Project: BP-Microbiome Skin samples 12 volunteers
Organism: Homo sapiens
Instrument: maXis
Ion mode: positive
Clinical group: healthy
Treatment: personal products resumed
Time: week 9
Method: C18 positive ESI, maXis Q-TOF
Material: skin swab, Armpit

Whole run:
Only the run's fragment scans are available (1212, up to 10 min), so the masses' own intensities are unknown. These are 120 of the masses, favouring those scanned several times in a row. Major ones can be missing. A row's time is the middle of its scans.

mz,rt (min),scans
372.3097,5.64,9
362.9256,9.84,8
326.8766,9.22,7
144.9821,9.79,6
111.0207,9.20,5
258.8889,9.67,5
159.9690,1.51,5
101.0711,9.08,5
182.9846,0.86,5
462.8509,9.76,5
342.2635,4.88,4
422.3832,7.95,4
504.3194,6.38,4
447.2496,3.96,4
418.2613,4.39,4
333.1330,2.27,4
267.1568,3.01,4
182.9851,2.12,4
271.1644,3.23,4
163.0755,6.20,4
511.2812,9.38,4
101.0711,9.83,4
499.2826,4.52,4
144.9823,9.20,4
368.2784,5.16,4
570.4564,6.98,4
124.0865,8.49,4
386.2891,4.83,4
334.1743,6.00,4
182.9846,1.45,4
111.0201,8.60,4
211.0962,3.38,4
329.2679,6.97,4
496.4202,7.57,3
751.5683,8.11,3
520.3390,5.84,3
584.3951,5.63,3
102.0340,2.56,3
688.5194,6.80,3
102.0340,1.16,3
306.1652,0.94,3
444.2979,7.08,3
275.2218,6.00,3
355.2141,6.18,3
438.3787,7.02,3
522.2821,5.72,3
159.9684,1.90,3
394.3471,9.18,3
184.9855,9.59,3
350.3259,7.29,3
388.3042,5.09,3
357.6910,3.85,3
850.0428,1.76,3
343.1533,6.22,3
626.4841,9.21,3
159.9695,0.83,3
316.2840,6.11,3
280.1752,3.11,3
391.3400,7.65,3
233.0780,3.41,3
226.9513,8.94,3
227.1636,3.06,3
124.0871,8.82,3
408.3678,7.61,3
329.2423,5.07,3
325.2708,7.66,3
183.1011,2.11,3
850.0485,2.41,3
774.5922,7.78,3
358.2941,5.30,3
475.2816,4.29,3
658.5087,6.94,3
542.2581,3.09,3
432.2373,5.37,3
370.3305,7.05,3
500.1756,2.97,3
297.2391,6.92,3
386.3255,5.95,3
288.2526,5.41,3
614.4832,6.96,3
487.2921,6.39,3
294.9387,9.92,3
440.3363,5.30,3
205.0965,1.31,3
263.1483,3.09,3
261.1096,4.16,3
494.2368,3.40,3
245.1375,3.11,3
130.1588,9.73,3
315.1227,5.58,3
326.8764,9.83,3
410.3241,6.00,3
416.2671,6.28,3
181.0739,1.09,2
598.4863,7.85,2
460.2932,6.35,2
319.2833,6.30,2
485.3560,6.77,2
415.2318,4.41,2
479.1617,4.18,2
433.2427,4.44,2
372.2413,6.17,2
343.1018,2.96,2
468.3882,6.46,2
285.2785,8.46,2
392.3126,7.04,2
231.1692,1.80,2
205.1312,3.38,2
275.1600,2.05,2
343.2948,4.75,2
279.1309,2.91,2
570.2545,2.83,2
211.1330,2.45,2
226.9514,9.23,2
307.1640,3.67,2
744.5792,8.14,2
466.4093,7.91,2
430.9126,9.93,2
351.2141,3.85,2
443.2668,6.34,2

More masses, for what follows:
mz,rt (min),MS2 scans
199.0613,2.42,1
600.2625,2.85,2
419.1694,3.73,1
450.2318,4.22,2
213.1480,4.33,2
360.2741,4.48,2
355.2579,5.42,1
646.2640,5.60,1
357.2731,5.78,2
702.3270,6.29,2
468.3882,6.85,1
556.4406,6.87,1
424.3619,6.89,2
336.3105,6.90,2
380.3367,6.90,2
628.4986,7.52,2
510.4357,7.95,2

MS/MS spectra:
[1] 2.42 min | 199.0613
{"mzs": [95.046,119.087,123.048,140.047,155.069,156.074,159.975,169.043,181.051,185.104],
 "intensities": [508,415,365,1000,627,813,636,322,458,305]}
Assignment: [M+H]+ of C9H10O5; a weak lead is Syringic acid, COc1cc(C(=O)O)cc(OC)c1O or something close to it.

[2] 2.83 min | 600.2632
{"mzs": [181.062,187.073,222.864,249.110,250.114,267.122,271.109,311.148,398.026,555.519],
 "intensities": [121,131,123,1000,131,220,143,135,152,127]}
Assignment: Likely Lyoniresinol 9'-glucoside, COc1cc(C2c3c(cc(OC)c(O)c3OC)CC(CO)C2COC2OC(CO)C(O)C(O)C2O)cc(OC)c1O or a close isomer (C28H38O13, [M+NH4]+). Confidence 0.77. Likely class: Lignan glycosides.
Fragment ions:
- m/z 311.148 C16H23O6+
- m/z 271.109 C20H15O+
- m/z 267.122 C14H19O5+
- m/z 249.110 C14H17O4+
Structure candidates for C28H38O13 [M+NH4]+, most likely first:
- 32% Lyoniresinol 9'-glucoside, COc1cc(C2c3c(cc(OC)c(O)c3OC)CC(CO)C2COC2OC(CO)C(O)C(O)C2O)cc(OC)c1O
- 8% 5,5'-Dimethoxylariciresinol 4-O-glucoside, COc1cc(CC2COC(c3cc(OC)c(OC4OC(CO)C(O)C(O)C4O)c(OC)c3)C2CO)cc(OC)c1O
- 5% COc1cc(C2c3c(cc(OC)c(OC)c3O)CC(CO)C2COC2OC(CO)C(O)C(O)C2O)cc(OC)c1O
- 5% Lyoniresinol 9-glucoside, COc1cc(C2c3c(cc(OC)c(O)c3OC)CC(COC3OC(CO)C(O)C(O)C3O)C2CO)cc(OC)c1O
- 4% COc1cc(C2c3cc(OC)c(O)c(OC)c3CC(CO)C2COC2OC(CO)C(O)C(O)C2O)cc(OC)c1O
- 46% not listed

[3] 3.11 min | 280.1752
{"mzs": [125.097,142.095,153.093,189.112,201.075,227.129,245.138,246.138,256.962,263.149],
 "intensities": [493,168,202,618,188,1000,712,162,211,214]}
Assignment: A weak lead: MG 9:1;O2, C12H22O6, [M+NH4]+. Confidence 0.52.
Fragment ions:
- m/z 263.149 C12H23O6+ (loss of NH3)
- m/z 245.138 C12H21O5+ (loss of H2O + NH3)
- m/z 227.129 C12H19O4+ (loss of 2 H2O + NH3)
- m/z 189.112 C9H17O4+ (loss of C3H9NO2)
- m/z 125.097 C8H13O+

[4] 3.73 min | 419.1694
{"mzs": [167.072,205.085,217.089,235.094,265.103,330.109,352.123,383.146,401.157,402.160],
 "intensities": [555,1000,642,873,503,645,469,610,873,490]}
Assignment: [M+H]+ of C22H26O8; a weak lead is syringaresinol, COc1cc(C2OCC3C(c4cc(OC)c(O)c(OC)c4)OCC23)cc(OC)c1O or something close to it. Much of the strong signal is not assigned to this ion.

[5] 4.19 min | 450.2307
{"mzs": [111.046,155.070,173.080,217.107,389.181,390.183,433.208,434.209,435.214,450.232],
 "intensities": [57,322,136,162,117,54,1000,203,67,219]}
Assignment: [M+NH4]+ of C20H32O10, probably 1,4,7,14,17,20-hexaoxacyclohexacosane-8,13,21,26-tetrone, O=C1CCCCC(=O)OCCOCCOC(=O)CCCCC(=O)OCCOCCO1. Confidence 0.70. Likely class: Carboxylic acids and derivatives.
Fragment ions:
- m/z 450.232 precursor
- m/z 433.208 C20H33O10+ (loss of NH3)
- m/z 389.181 C18H29O9+ (loss of C2H7NO)
- m/z 217.107 C10H17O5+
- m/z 173.080 C8H13O4+
- m/z 155.070 C8H11O3+
Structure candidates for C20H32O10 [M+NH4]+, most likely first:
- 70% 1,4,7,14,17,20-hexaoxacyclohexacosane-8,13,21,26-tetrone, O=C1CCCCC(=O)OCCOCCOC(=O)CCCCC(=O)OCCOCCO1
- 30% not listed

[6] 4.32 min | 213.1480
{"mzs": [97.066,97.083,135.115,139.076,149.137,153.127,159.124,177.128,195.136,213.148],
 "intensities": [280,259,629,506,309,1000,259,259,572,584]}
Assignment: [M+H]+ of C12H20O3; best candidate, uncertain: Dihydrojasmonic Acid, CCCCCC1C(=O)CCC1CC(=O)O. Much of the strong signal is not assigned to this ion.

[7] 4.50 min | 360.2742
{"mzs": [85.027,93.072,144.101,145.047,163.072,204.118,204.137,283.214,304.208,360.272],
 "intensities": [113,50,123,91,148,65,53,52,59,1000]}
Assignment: [M+H]+ of CAR 12:0;O, C19H37NO5 (rule-based lipid annotation).
Fragment ions:
- m/z 360.272 precursor
- m/z 144.101 C7H14NO2+
- m/z 85.027 C4H5O2+

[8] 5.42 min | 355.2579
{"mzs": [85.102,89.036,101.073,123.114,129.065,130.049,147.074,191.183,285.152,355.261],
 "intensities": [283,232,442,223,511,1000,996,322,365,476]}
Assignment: A weak lead: FA 14:1 amide of glutamine, C19H34N2O4, [M+H]+. Much of the strong signal is not assigned to this ion.

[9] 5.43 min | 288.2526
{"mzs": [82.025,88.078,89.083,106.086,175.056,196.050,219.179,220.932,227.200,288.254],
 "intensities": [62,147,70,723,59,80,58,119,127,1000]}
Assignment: Lauryl diethanolamide, CCCCCCCCCCCC(=O)N(CCO)CCO or a close isomer (C16H33NO3, [M+H]+). Confidence 0.95. Likely class: Fatty Acyls.
Fragment ions:
- m/z 288.254 precursor
- m/z 227.200 C14H27O2+ (loss of C2H7NO)
- m/z 106.086 C4H12NO2+
Structure candidates for C16H33NO3 [M+H]+, most likely first:
- 44% Lauryl diethanolamide, CCCCCCCCCCCC(=O)N(CCO)CCO
- 56% not listed

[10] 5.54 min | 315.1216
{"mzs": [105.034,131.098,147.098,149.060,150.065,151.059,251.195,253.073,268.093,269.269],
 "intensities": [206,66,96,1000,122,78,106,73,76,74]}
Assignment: [M+H]+ of C18H18O5, probably Diethylene glycol dibenzoate, O=C(OCCOCCOC(=O)c1ccccc1)c1ccccc1. This scan alone may not settle the call. Confidence 0.87.
Fragment ions:
- m/z 151.059 C5H11O5+
- m/z 149.060 C9H9O2+ (piece *CCOC(=O)c1ccccc1)
- m/z 105.034 C7H5O+ benzoyl
Structure candidates for C18H18O5 [M+H]+, most likely first:
- 87% Diethylene glycol dibenzoate, O=C(OCCOCCOC(=O)c1ccccc1)c1ccccc1
- 13% not listed

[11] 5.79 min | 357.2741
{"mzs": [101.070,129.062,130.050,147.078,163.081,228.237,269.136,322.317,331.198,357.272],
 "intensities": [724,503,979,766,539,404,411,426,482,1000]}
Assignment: [M+H]+ of C19H36N2O4; a weak lead is Gln-C14:0, CCCCCCCCCCCCCC(=O)NC(CCC(N)=O)C(=O)O or something close to it.

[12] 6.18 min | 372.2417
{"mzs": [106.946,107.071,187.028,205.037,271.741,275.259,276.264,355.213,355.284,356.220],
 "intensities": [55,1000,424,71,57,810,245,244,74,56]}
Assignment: [M+NH4]+ of C16H34O6S; a weak lead is 2-(2-dodecoxyethoxy)ethyl hydrogen sulfate, CCCCCCCCCCCCOCCOCCOS(=O)(=O)O or something close to it. Confidence 0.60. Likely class: Organic sulfuric acids and derivatives.
Fragment ions:
- m/z 355.213 C16H35O6S+ (loss of NH3)
- m/z 275.259 C16H35O3+ (loss of H3NO3S)
- m/z 187.028 C4H11O6S+
- m/z 107.071 C4H11O3+

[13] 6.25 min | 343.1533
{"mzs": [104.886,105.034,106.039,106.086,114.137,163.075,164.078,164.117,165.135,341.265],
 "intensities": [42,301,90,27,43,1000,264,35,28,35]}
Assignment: Likely Di(propylene glycol) dibenzoate, CC(COCC(C)OC(=O)c1ccccc1)OC(=O)c1ccccc1 or a close isomer (C20H22O5, [M+H]+). This scan alone may not settle the call. Confidence 0.70.
Fragment ions:
- m/z 163.075 C10H11O2+
- m/z 105.034 C7H5O+
Structure candidates for C20H22O5 [M+H]+, most likely first:
- 47% Di(propylene glycol) dibenzoate, CC(COCC(C)OC(=O)c1ccccc1)OC(=O)c1ccccc1
- 5% 2-(2-benzoyloxypropoxy)propyl benzoate, CC(COC(=O)c1ccccc1)OCC(C)OC(=O)c1ccccc1
- 5% 3-(3-benzoyloxypropoxy)propyl benzoate, O=C(OCCCOCCCOC(=O)c1ccccc1)c1ccccc1
- 43% not listed

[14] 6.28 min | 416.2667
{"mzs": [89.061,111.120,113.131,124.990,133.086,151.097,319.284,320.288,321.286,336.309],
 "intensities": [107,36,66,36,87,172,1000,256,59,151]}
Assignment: [M+NH4]+ of C18H38O7S; a weak lead is 2-[2-(2-dodecoxyethoxy)ethoxy]ethyl hydrogen sulfate, CCCCCCCCCCCCOCCOCCOCCOS(=O)(=O)O or something close to it. Confidence 0.61.
Fragment ions:
- m/z 319.284 C18H39O4+ (loss of H3NO3S)
- m/z 151.097 C6H15O4+
- m/z 133.086 C6H13O3+
- m/z 89.061 C4H9O2+

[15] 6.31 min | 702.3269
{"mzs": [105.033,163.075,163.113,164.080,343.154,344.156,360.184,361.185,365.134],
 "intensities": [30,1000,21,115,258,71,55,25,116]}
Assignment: Comes out with scan 13, and together they fit one molecule, C20H22O5, as [M+H]+ there and [2M+NH4]+ here. [2M+NH4]+ of C20H22O5; a weak lead is Di(propylene glycol) dibenzoate, CC(COCC(C)OC(=O)c1ccccc1)OC(=O)c1ccccc1 or something close to it. This ion alone may not settle the call. Confidence 0.51.
Fragment ions:
- m/z 365.134 C29H17+
- m/z 360.184 C13H30NO10+
- m/z 343.154 C20H23O5+
- m/z 163.075 C10H11O2+

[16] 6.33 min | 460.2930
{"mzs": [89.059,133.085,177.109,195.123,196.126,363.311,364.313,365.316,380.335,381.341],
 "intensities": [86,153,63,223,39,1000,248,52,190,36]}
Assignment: [M+NH4]+ of C20H42O8S; a weak lead is CCCCCCCCCCCCOCCOCCOCCOCCOS(=O)(=O)O or something close to it. Confidence 0.62. Likely class: Organic sulfuric acids and derivatives.
Fragment ions:
- m/z 363.311 C20H43O5+ (loss of H3NO3S)
- m/z 195.123 C8H19O5+
- m/z 133.085 C6H13O3+
- m/z 89.059 C4H9O2+

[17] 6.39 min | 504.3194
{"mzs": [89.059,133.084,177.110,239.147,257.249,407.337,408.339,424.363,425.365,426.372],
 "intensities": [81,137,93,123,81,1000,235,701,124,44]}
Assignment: [M+NH4]+ of C22H46O9S; a weak lead is C12-alkyl-5-ethoxy-sulfate, CCCCCCCCCCCCOCCOCCOCCOCCOCCOS(=O)(=O)O or something close to it.

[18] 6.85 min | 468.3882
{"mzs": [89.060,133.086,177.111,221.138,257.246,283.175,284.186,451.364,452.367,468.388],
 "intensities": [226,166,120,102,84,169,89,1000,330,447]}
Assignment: [M+NH4]+ of C24H50O7; a weak lead is Hexaethylene glycol monododecyl ether, CCCCCCCCCCCCOCCOCCOCCOCCOCCOCCO or something close to it. Confidence 0.66. Likely class: Organooxygen compounds.
Fragment ions:
- m/z 468.388 precursor
- m/z 451.364 C24H51O7+ (loss of NH3)
- m/z 283.175 C12H27O7+
- m/z 257.246 C16H33O2+

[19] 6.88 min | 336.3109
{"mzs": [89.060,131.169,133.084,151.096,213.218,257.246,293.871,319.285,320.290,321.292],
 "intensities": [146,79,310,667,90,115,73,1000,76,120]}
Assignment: [M+NH4]+ of C18H38O4; a weak lead is Triethylene Glycol Monododecyl Ether, CCCCCCCCCCCCOCCOCCOCCO or something close to it. This scan alone may not settle the call. Confidence 0.56.
Fragment ions:
- m/z 319.285 C18H39O4+ (loss of NH3)
- m/z 257.246 C16H33O2+
- m/z 151.096 C6H15O4+

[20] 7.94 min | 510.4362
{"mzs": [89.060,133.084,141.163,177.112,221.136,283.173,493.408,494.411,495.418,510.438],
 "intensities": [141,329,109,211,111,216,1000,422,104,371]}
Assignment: [M+NH4]+ of C27H56O7; a weak lead is CCCCCCCCCCCCCCCOCCOCCOCCOCCOCCOCCO or something close to it. Confidence 0.58. Likely class: Organooxygen compounds.
Fragment ions:
- m/z 510.438 precursor
- m/z 493.408 C27H57O7+ (loss of NH3)
- m/z 283.173 C12H27O7+
- m/z 141.163 C10H21+

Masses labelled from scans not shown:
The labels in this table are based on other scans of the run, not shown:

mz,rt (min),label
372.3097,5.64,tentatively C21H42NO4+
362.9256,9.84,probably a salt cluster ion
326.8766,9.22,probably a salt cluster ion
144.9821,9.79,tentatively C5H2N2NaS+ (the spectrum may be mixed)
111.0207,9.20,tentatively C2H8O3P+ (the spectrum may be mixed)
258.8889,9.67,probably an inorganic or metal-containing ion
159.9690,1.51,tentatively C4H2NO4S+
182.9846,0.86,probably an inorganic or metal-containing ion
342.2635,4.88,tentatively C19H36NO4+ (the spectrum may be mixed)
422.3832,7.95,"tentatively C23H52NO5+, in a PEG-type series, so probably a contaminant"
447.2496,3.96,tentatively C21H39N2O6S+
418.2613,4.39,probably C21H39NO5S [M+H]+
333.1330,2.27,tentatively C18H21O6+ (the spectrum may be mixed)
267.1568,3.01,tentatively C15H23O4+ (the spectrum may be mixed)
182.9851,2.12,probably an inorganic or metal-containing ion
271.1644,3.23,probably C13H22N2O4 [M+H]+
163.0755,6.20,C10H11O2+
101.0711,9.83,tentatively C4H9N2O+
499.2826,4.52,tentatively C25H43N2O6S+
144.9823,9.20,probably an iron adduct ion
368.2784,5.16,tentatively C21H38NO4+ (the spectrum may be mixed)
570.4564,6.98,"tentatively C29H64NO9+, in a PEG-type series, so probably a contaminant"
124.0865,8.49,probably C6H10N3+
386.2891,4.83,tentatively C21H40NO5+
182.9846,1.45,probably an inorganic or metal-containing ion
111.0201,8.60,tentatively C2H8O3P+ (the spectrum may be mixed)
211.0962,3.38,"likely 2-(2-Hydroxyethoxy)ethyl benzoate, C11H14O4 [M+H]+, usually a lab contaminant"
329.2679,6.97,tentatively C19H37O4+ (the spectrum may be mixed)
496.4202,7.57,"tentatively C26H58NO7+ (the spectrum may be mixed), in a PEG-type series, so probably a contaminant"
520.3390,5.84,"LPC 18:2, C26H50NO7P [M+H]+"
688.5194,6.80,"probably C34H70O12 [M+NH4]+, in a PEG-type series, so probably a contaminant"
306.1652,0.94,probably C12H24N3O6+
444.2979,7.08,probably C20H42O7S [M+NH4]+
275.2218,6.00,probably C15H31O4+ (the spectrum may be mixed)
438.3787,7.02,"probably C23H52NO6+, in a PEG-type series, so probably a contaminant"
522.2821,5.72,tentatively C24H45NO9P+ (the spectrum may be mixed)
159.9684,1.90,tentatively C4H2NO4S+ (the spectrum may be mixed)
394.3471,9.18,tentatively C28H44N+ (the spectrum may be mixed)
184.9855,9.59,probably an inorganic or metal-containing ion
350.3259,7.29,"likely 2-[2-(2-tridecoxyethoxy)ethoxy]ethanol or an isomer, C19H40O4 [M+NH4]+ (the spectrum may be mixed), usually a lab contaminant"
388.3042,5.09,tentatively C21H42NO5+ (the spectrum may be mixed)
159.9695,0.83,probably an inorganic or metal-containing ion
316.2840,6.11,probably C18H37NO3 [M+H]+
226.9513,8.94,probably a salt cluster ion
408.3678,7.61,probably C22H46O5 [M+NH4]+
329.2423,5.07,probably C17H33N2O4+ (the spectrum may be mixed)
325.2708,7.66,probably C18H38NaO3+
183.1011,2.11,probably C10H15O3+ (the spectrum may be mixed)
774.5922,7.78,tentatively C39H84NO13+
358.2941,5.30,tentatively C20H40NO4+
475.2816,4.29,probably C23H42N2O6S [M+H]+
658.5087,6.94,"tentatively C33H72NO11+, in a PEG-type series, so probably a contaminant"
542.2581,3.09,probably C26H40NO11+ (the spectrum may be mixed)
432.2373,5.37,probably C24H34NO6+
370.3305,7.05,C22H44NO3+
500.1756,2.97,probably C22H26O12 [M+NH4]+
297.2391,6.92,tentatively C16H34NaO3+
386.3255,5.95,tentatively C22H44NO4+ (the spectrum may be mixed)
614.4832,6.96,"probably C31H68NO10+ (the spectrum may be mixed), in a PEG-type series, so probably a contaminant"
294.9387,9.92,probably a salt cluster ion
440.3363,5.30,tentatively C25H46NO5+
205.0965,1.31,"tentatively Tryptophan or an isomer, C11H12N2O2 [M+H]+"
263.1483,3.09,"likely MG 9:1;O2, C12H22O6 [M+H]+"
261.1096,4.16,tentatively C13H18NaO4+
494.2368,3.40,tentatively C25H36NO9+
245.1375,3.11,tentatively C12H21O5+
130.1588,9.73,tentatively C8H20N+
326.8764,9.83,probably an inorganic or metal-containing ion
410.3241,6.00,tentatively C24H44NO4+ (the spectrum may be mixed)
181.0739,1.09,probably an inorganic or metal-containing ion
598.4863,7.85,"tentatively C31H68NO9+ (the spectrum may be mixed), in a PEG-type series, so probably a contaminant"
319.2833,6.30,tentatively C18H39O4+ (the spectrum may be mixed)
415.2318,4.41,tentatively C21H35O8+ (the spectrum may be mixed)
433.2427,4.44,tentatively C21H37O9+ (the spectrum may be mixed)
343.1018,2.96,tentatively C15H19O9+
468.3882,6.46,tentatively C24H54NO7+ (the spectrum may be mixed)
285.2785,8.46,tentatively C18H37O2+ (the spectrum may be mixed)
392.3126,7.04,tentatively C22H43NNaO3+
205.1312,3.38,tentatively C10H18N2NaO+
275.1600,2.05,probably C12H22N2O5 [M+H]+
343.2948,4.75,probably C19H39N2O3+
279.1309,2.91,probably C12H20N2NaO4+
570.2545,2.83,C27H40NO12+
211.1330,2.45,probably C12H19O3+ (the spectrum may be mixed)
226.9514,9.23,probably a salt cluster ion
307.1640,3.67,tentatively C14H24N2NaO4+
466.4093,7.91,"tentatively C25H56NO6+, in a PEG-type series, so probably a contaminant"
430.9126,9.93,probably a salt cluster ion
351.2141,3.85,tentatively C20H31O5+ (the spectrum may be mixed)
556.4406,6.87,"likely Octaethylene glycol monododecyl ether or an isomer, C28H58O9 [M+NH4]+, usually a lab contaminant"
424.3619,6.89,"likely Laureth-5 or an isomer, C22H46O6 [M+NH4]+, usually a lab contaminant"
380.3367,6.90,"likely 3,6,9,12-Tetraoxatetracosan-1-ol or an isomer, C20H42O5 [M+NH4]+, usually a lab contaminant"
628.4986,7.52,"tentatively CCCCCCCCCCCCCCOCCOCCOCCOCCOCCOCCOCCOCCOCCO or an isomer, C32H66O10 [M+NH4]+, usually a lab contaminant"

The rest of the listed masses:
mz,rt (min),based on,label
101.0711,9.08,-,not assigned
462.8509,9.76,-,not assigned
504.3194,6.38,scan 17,"tentatively C12-alkyl-5-ethoxy-sulfate or an isomer, C22H46O9S [M+NH4]+, usually a lab contaminant"
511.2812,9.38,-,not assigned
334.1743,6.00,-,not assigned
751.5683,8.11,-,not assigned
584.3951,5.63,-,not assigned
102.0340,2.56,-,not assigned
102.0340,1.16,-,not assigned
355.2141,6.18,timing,"probably [M+H]+ of the molecule that gives 372.2413 (tentatively 2-(2-dodecoxyethoxy)ethyl hydrogen sulfate or an isomer), usually a lab contaminant"
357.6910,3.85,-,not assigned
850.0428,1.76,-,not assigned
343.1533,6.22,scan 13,"likely Di(propylene glycol) dibenzoate or an isomer, C20H22O5 [M+H]+, usually a lab contaminant"
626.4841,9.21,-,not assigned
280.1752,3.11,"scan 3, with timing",probably [M+NH4]+ of the molecule that gives 263.1483 (likely MG 9:1;O2)
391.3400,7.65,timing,probably [M+H]+ of the molecule that gives 408.3678 (C22H46O5)
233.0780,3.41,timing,"probably [M+Na]+ of the molecule that gives 211.0962 (likely 2-(2-Hydroxyethoxy)ethyl benzoate), usually a lab contaminant"
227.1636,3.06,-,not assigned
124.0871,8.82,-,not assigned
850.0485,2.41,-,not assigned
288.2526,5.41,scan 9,"Lauryl diethanolamide or an isomer, C16H33NO3 [M+H]+, usually a lab contaminant"
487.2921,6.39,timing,"probably [M+H]+ of the molecule that gives 504.3194 (tentatively C12-alkyl-5-ethoxy-sulfate or an isomer), usually a lab contaminant"
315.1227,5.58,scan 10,"likely Diethylene glycol dibenzoate, C18H18O5 [M+H]+, usually a lab contaminant"
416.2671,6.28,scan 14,"tentatively 2-[2-(2-dodecoxyethoxy)ethoxy]ethyl hydrogen sulfate or an isomer, C18H38O7S [M+NH4]+, usually a lab contaminant"
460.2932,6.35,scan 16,"tentatively CCCCCCCCCCCCOCCOCCOCCOCCOS(=O)(=O)O or an isomer, C20H42O8S [M+NH4]+, usually a lab contaminant"
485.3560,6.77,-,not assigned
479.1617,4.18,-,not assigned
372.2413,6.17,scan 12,"tentatively 2-(2-dodecoxyethoxy)ethyl hydrogen sulfate or an isomer, C16H34O6S [M+NH4]+, usually a lab contaminant"
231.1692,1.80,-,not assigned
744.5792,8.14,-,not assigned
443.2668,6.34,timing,"probably [M+H]+ of the molecule that gives 460.2932 (tentatively CCCCCCCCCCCCOCCOCCOCCOCCOS(=O)(=O)O or an isomer), usually a lab contaminant"
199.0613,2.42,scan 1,"tentatively Syringic acid or an isomer, C9H10O5 [M+H]+"
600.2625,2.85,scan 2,"likely Lyoniresinol 9'-glucoside or an isomer, C28H38O13 [M+NH4]+"
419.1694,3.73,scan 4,"tentatively syringaresinol or an isomer, C22H26O8 [M+H]+ (the spectrum may be mixed)"
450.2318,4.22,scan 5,"likely 1,4,7,14,17,20-hexaoxacyclohexacosane-8,13,21,26-tetrone, C20H32O10 [M+NH4]+, usually a lab contaminant"
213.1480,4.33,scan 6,"tentatively Dihydrojasmonic Acid, C12H20O3 [M+H]+ (the spectrum may be mixed)"
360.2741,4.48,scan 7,"CAR 12:0;O, C19H37NO5 [M+H]+"
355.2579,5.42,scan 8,"tentatively FA 14:1 amide of glutamine, C19H34N2O4 [M+H]+ (the spectrum may be mixed)"
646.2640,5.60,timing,"probably [2M+NH4]+ of the molecule that gives 315.1227 (likely Diethylene glycol dibenzoate), usually a lab contaminant"
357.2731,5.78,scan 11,"tentatively Gln-C14:0 or an isomer, C19H36N2O4 [M+H]+"
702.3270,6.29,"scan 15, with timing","probably [2M+NH4]+ of the molecule that gives 343.1533 (likely Di(propylene glycol) dibenzoate or an isomer), usually a lab contaminant"
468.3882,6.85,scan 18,"tentatively Hexaethylene glycol monododecyl ether or an isomer, C24H50O7 [M+NH4]+, usually a lab contaminant"
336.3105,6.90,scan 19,"tentatively Triethylene Glycol Monododecyl Ether or an isomer, C18H38O4 [M+NH4]+, usually a lab contaminant"
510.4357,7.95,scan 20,"tentatively CCCCCCCCCCCCCCCOCCOCCOCCOCCOCCOCCO or an isomer, C27H56O7 [M+NH4]+, usually a lab contaminant"

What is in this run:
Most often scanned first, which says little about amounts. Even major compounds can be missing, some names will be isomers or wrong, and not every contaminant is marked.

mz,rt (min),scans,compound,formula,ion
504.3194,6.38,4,"tentatively C12-alkyl-5-ethoxy-sulfate or an isomer, usually a lab contaminant",C22H46O9S,[M+NH4]+
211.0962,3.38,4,"likely 2-(2-Hydroxyethoxy)ethyl benzoate, usually a lab contaminant",C11H14O4,[M+H]+
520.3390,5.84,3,LPC 18:2,C26H50NO7P,[M+H]+
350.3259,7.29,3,"likely 2-[2-(2-tridecoxyethoxy)ethoxy]ethanol or an isomer (the spectrum may be mixed), usually a lab contaminant",C19H40O4,[M+NH4]+
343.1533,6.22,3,"likely Di(propylene glycol) dibenzoate or an isomer, usually a lab contaminant",C20H22O5,[M+H]+
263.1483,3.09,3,likely MG 9:1;O2,C12H22O6,[M+H]+
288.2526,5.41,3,"Lauryl diethanolamide or an isomer, usually a lab contaminant",C16H33NO3,[M+H]+
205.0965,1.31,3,tentatively Tryptophan or an isomer,C11H12N2O2,[M+H]+
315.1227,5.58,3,"likely Diethylene glycol dibenzoate, usually a lab contaminant",C18H18O5,[M+H]+
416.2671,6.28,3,"tentatively 2-[2-(2-dodecoxyethoxy)ethoxy]ethyl hydrogen sulfate or an isomer, usually a lab contaminant",C18H38O7S,[M+NH4]+
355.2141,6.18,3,"tentatively 2-(2-dodecoxyethoxy)ethyl hydrogen sulfate or an isomer, usually a lab contaminant",C16H34O6S,probably [M+H]+
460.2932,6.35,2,"tentatively CCCCCCCCCCCCOCCOCCOCCOCCOS(=O)(=O)O or an isomer, usually a lab contaminant",C20H42O8S,[M+NH4]+
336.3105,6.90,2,"tentatively Triethylene Glycol Monododecyl Ether or an isomer, usually a lab contaminant",C18H38O4,[M+NH4]+
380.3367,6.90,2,"likely 3,6,9,12-Tetraoxatetracosan-1-ol or an isomer, usually a lab contaminant",C20H42O5,[M+NH4]+
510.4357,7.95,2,"tentatively CCCCCCCCCCCCCCCOCCOCCOCCOCCOCCOCCO or an isomer, usually a lab contaminant",C27H56O7,[M+NH4]+
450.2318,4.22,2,"likely 1,4,7,14,17,20-hexaoxacyclohexacosane-8,13,21,26-tetrone, usually a lab contaminant",C20H32O10,[M+NH4]+
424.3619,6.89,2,"likely Laureth-5 or an isomer, usually a lab contaminant",C22H46O6,[M+NH4]+
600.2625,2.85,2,likely Lyoniresinol 9'-glucoside or an isomer,C28H38O13,[M+NH4]+
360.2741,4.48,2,CAR 12:0;O,C19H37NO5,[M+H]+
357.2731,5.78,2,tentatively Gln-C14:0 or an isomer,C19H36N2O4,[M+H]+
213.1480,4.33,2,tentatively Dihydrojasmonic Acid (the spectrum may be mixed),C12H20O3,[M+H]+
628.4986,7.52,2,"tentatively CCCCCCCCCCCCCCOCCOCCOCCOCCOCCOCCOCCOCCOCCO or an isomer, usually a lab contaminant",C32H66O10,[M+NH4]+
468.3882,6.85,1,"tentatively Hexaethylene glycol monododecyl ether or an isomer, usually a lab contaminant",C24H50O7,[M+NH4]+
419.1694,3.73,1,tentatively syringaresinol or an isomer (the spectrum may be mixed),C22H26O8,[M+H]+
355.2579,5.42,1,tentatively FA 14:1 amide of glutamine (the spectrum may be mixed),C19H34N2O4,[M+H]+
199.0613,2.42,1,tentatively Syringic acid or an isomer,C9H10O5,[M+H]+
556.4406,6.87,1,"likely Octaethylene glycol monododecyl ether or an isomer, usually a lab contaminant",C28H58O9,[M+NH4]+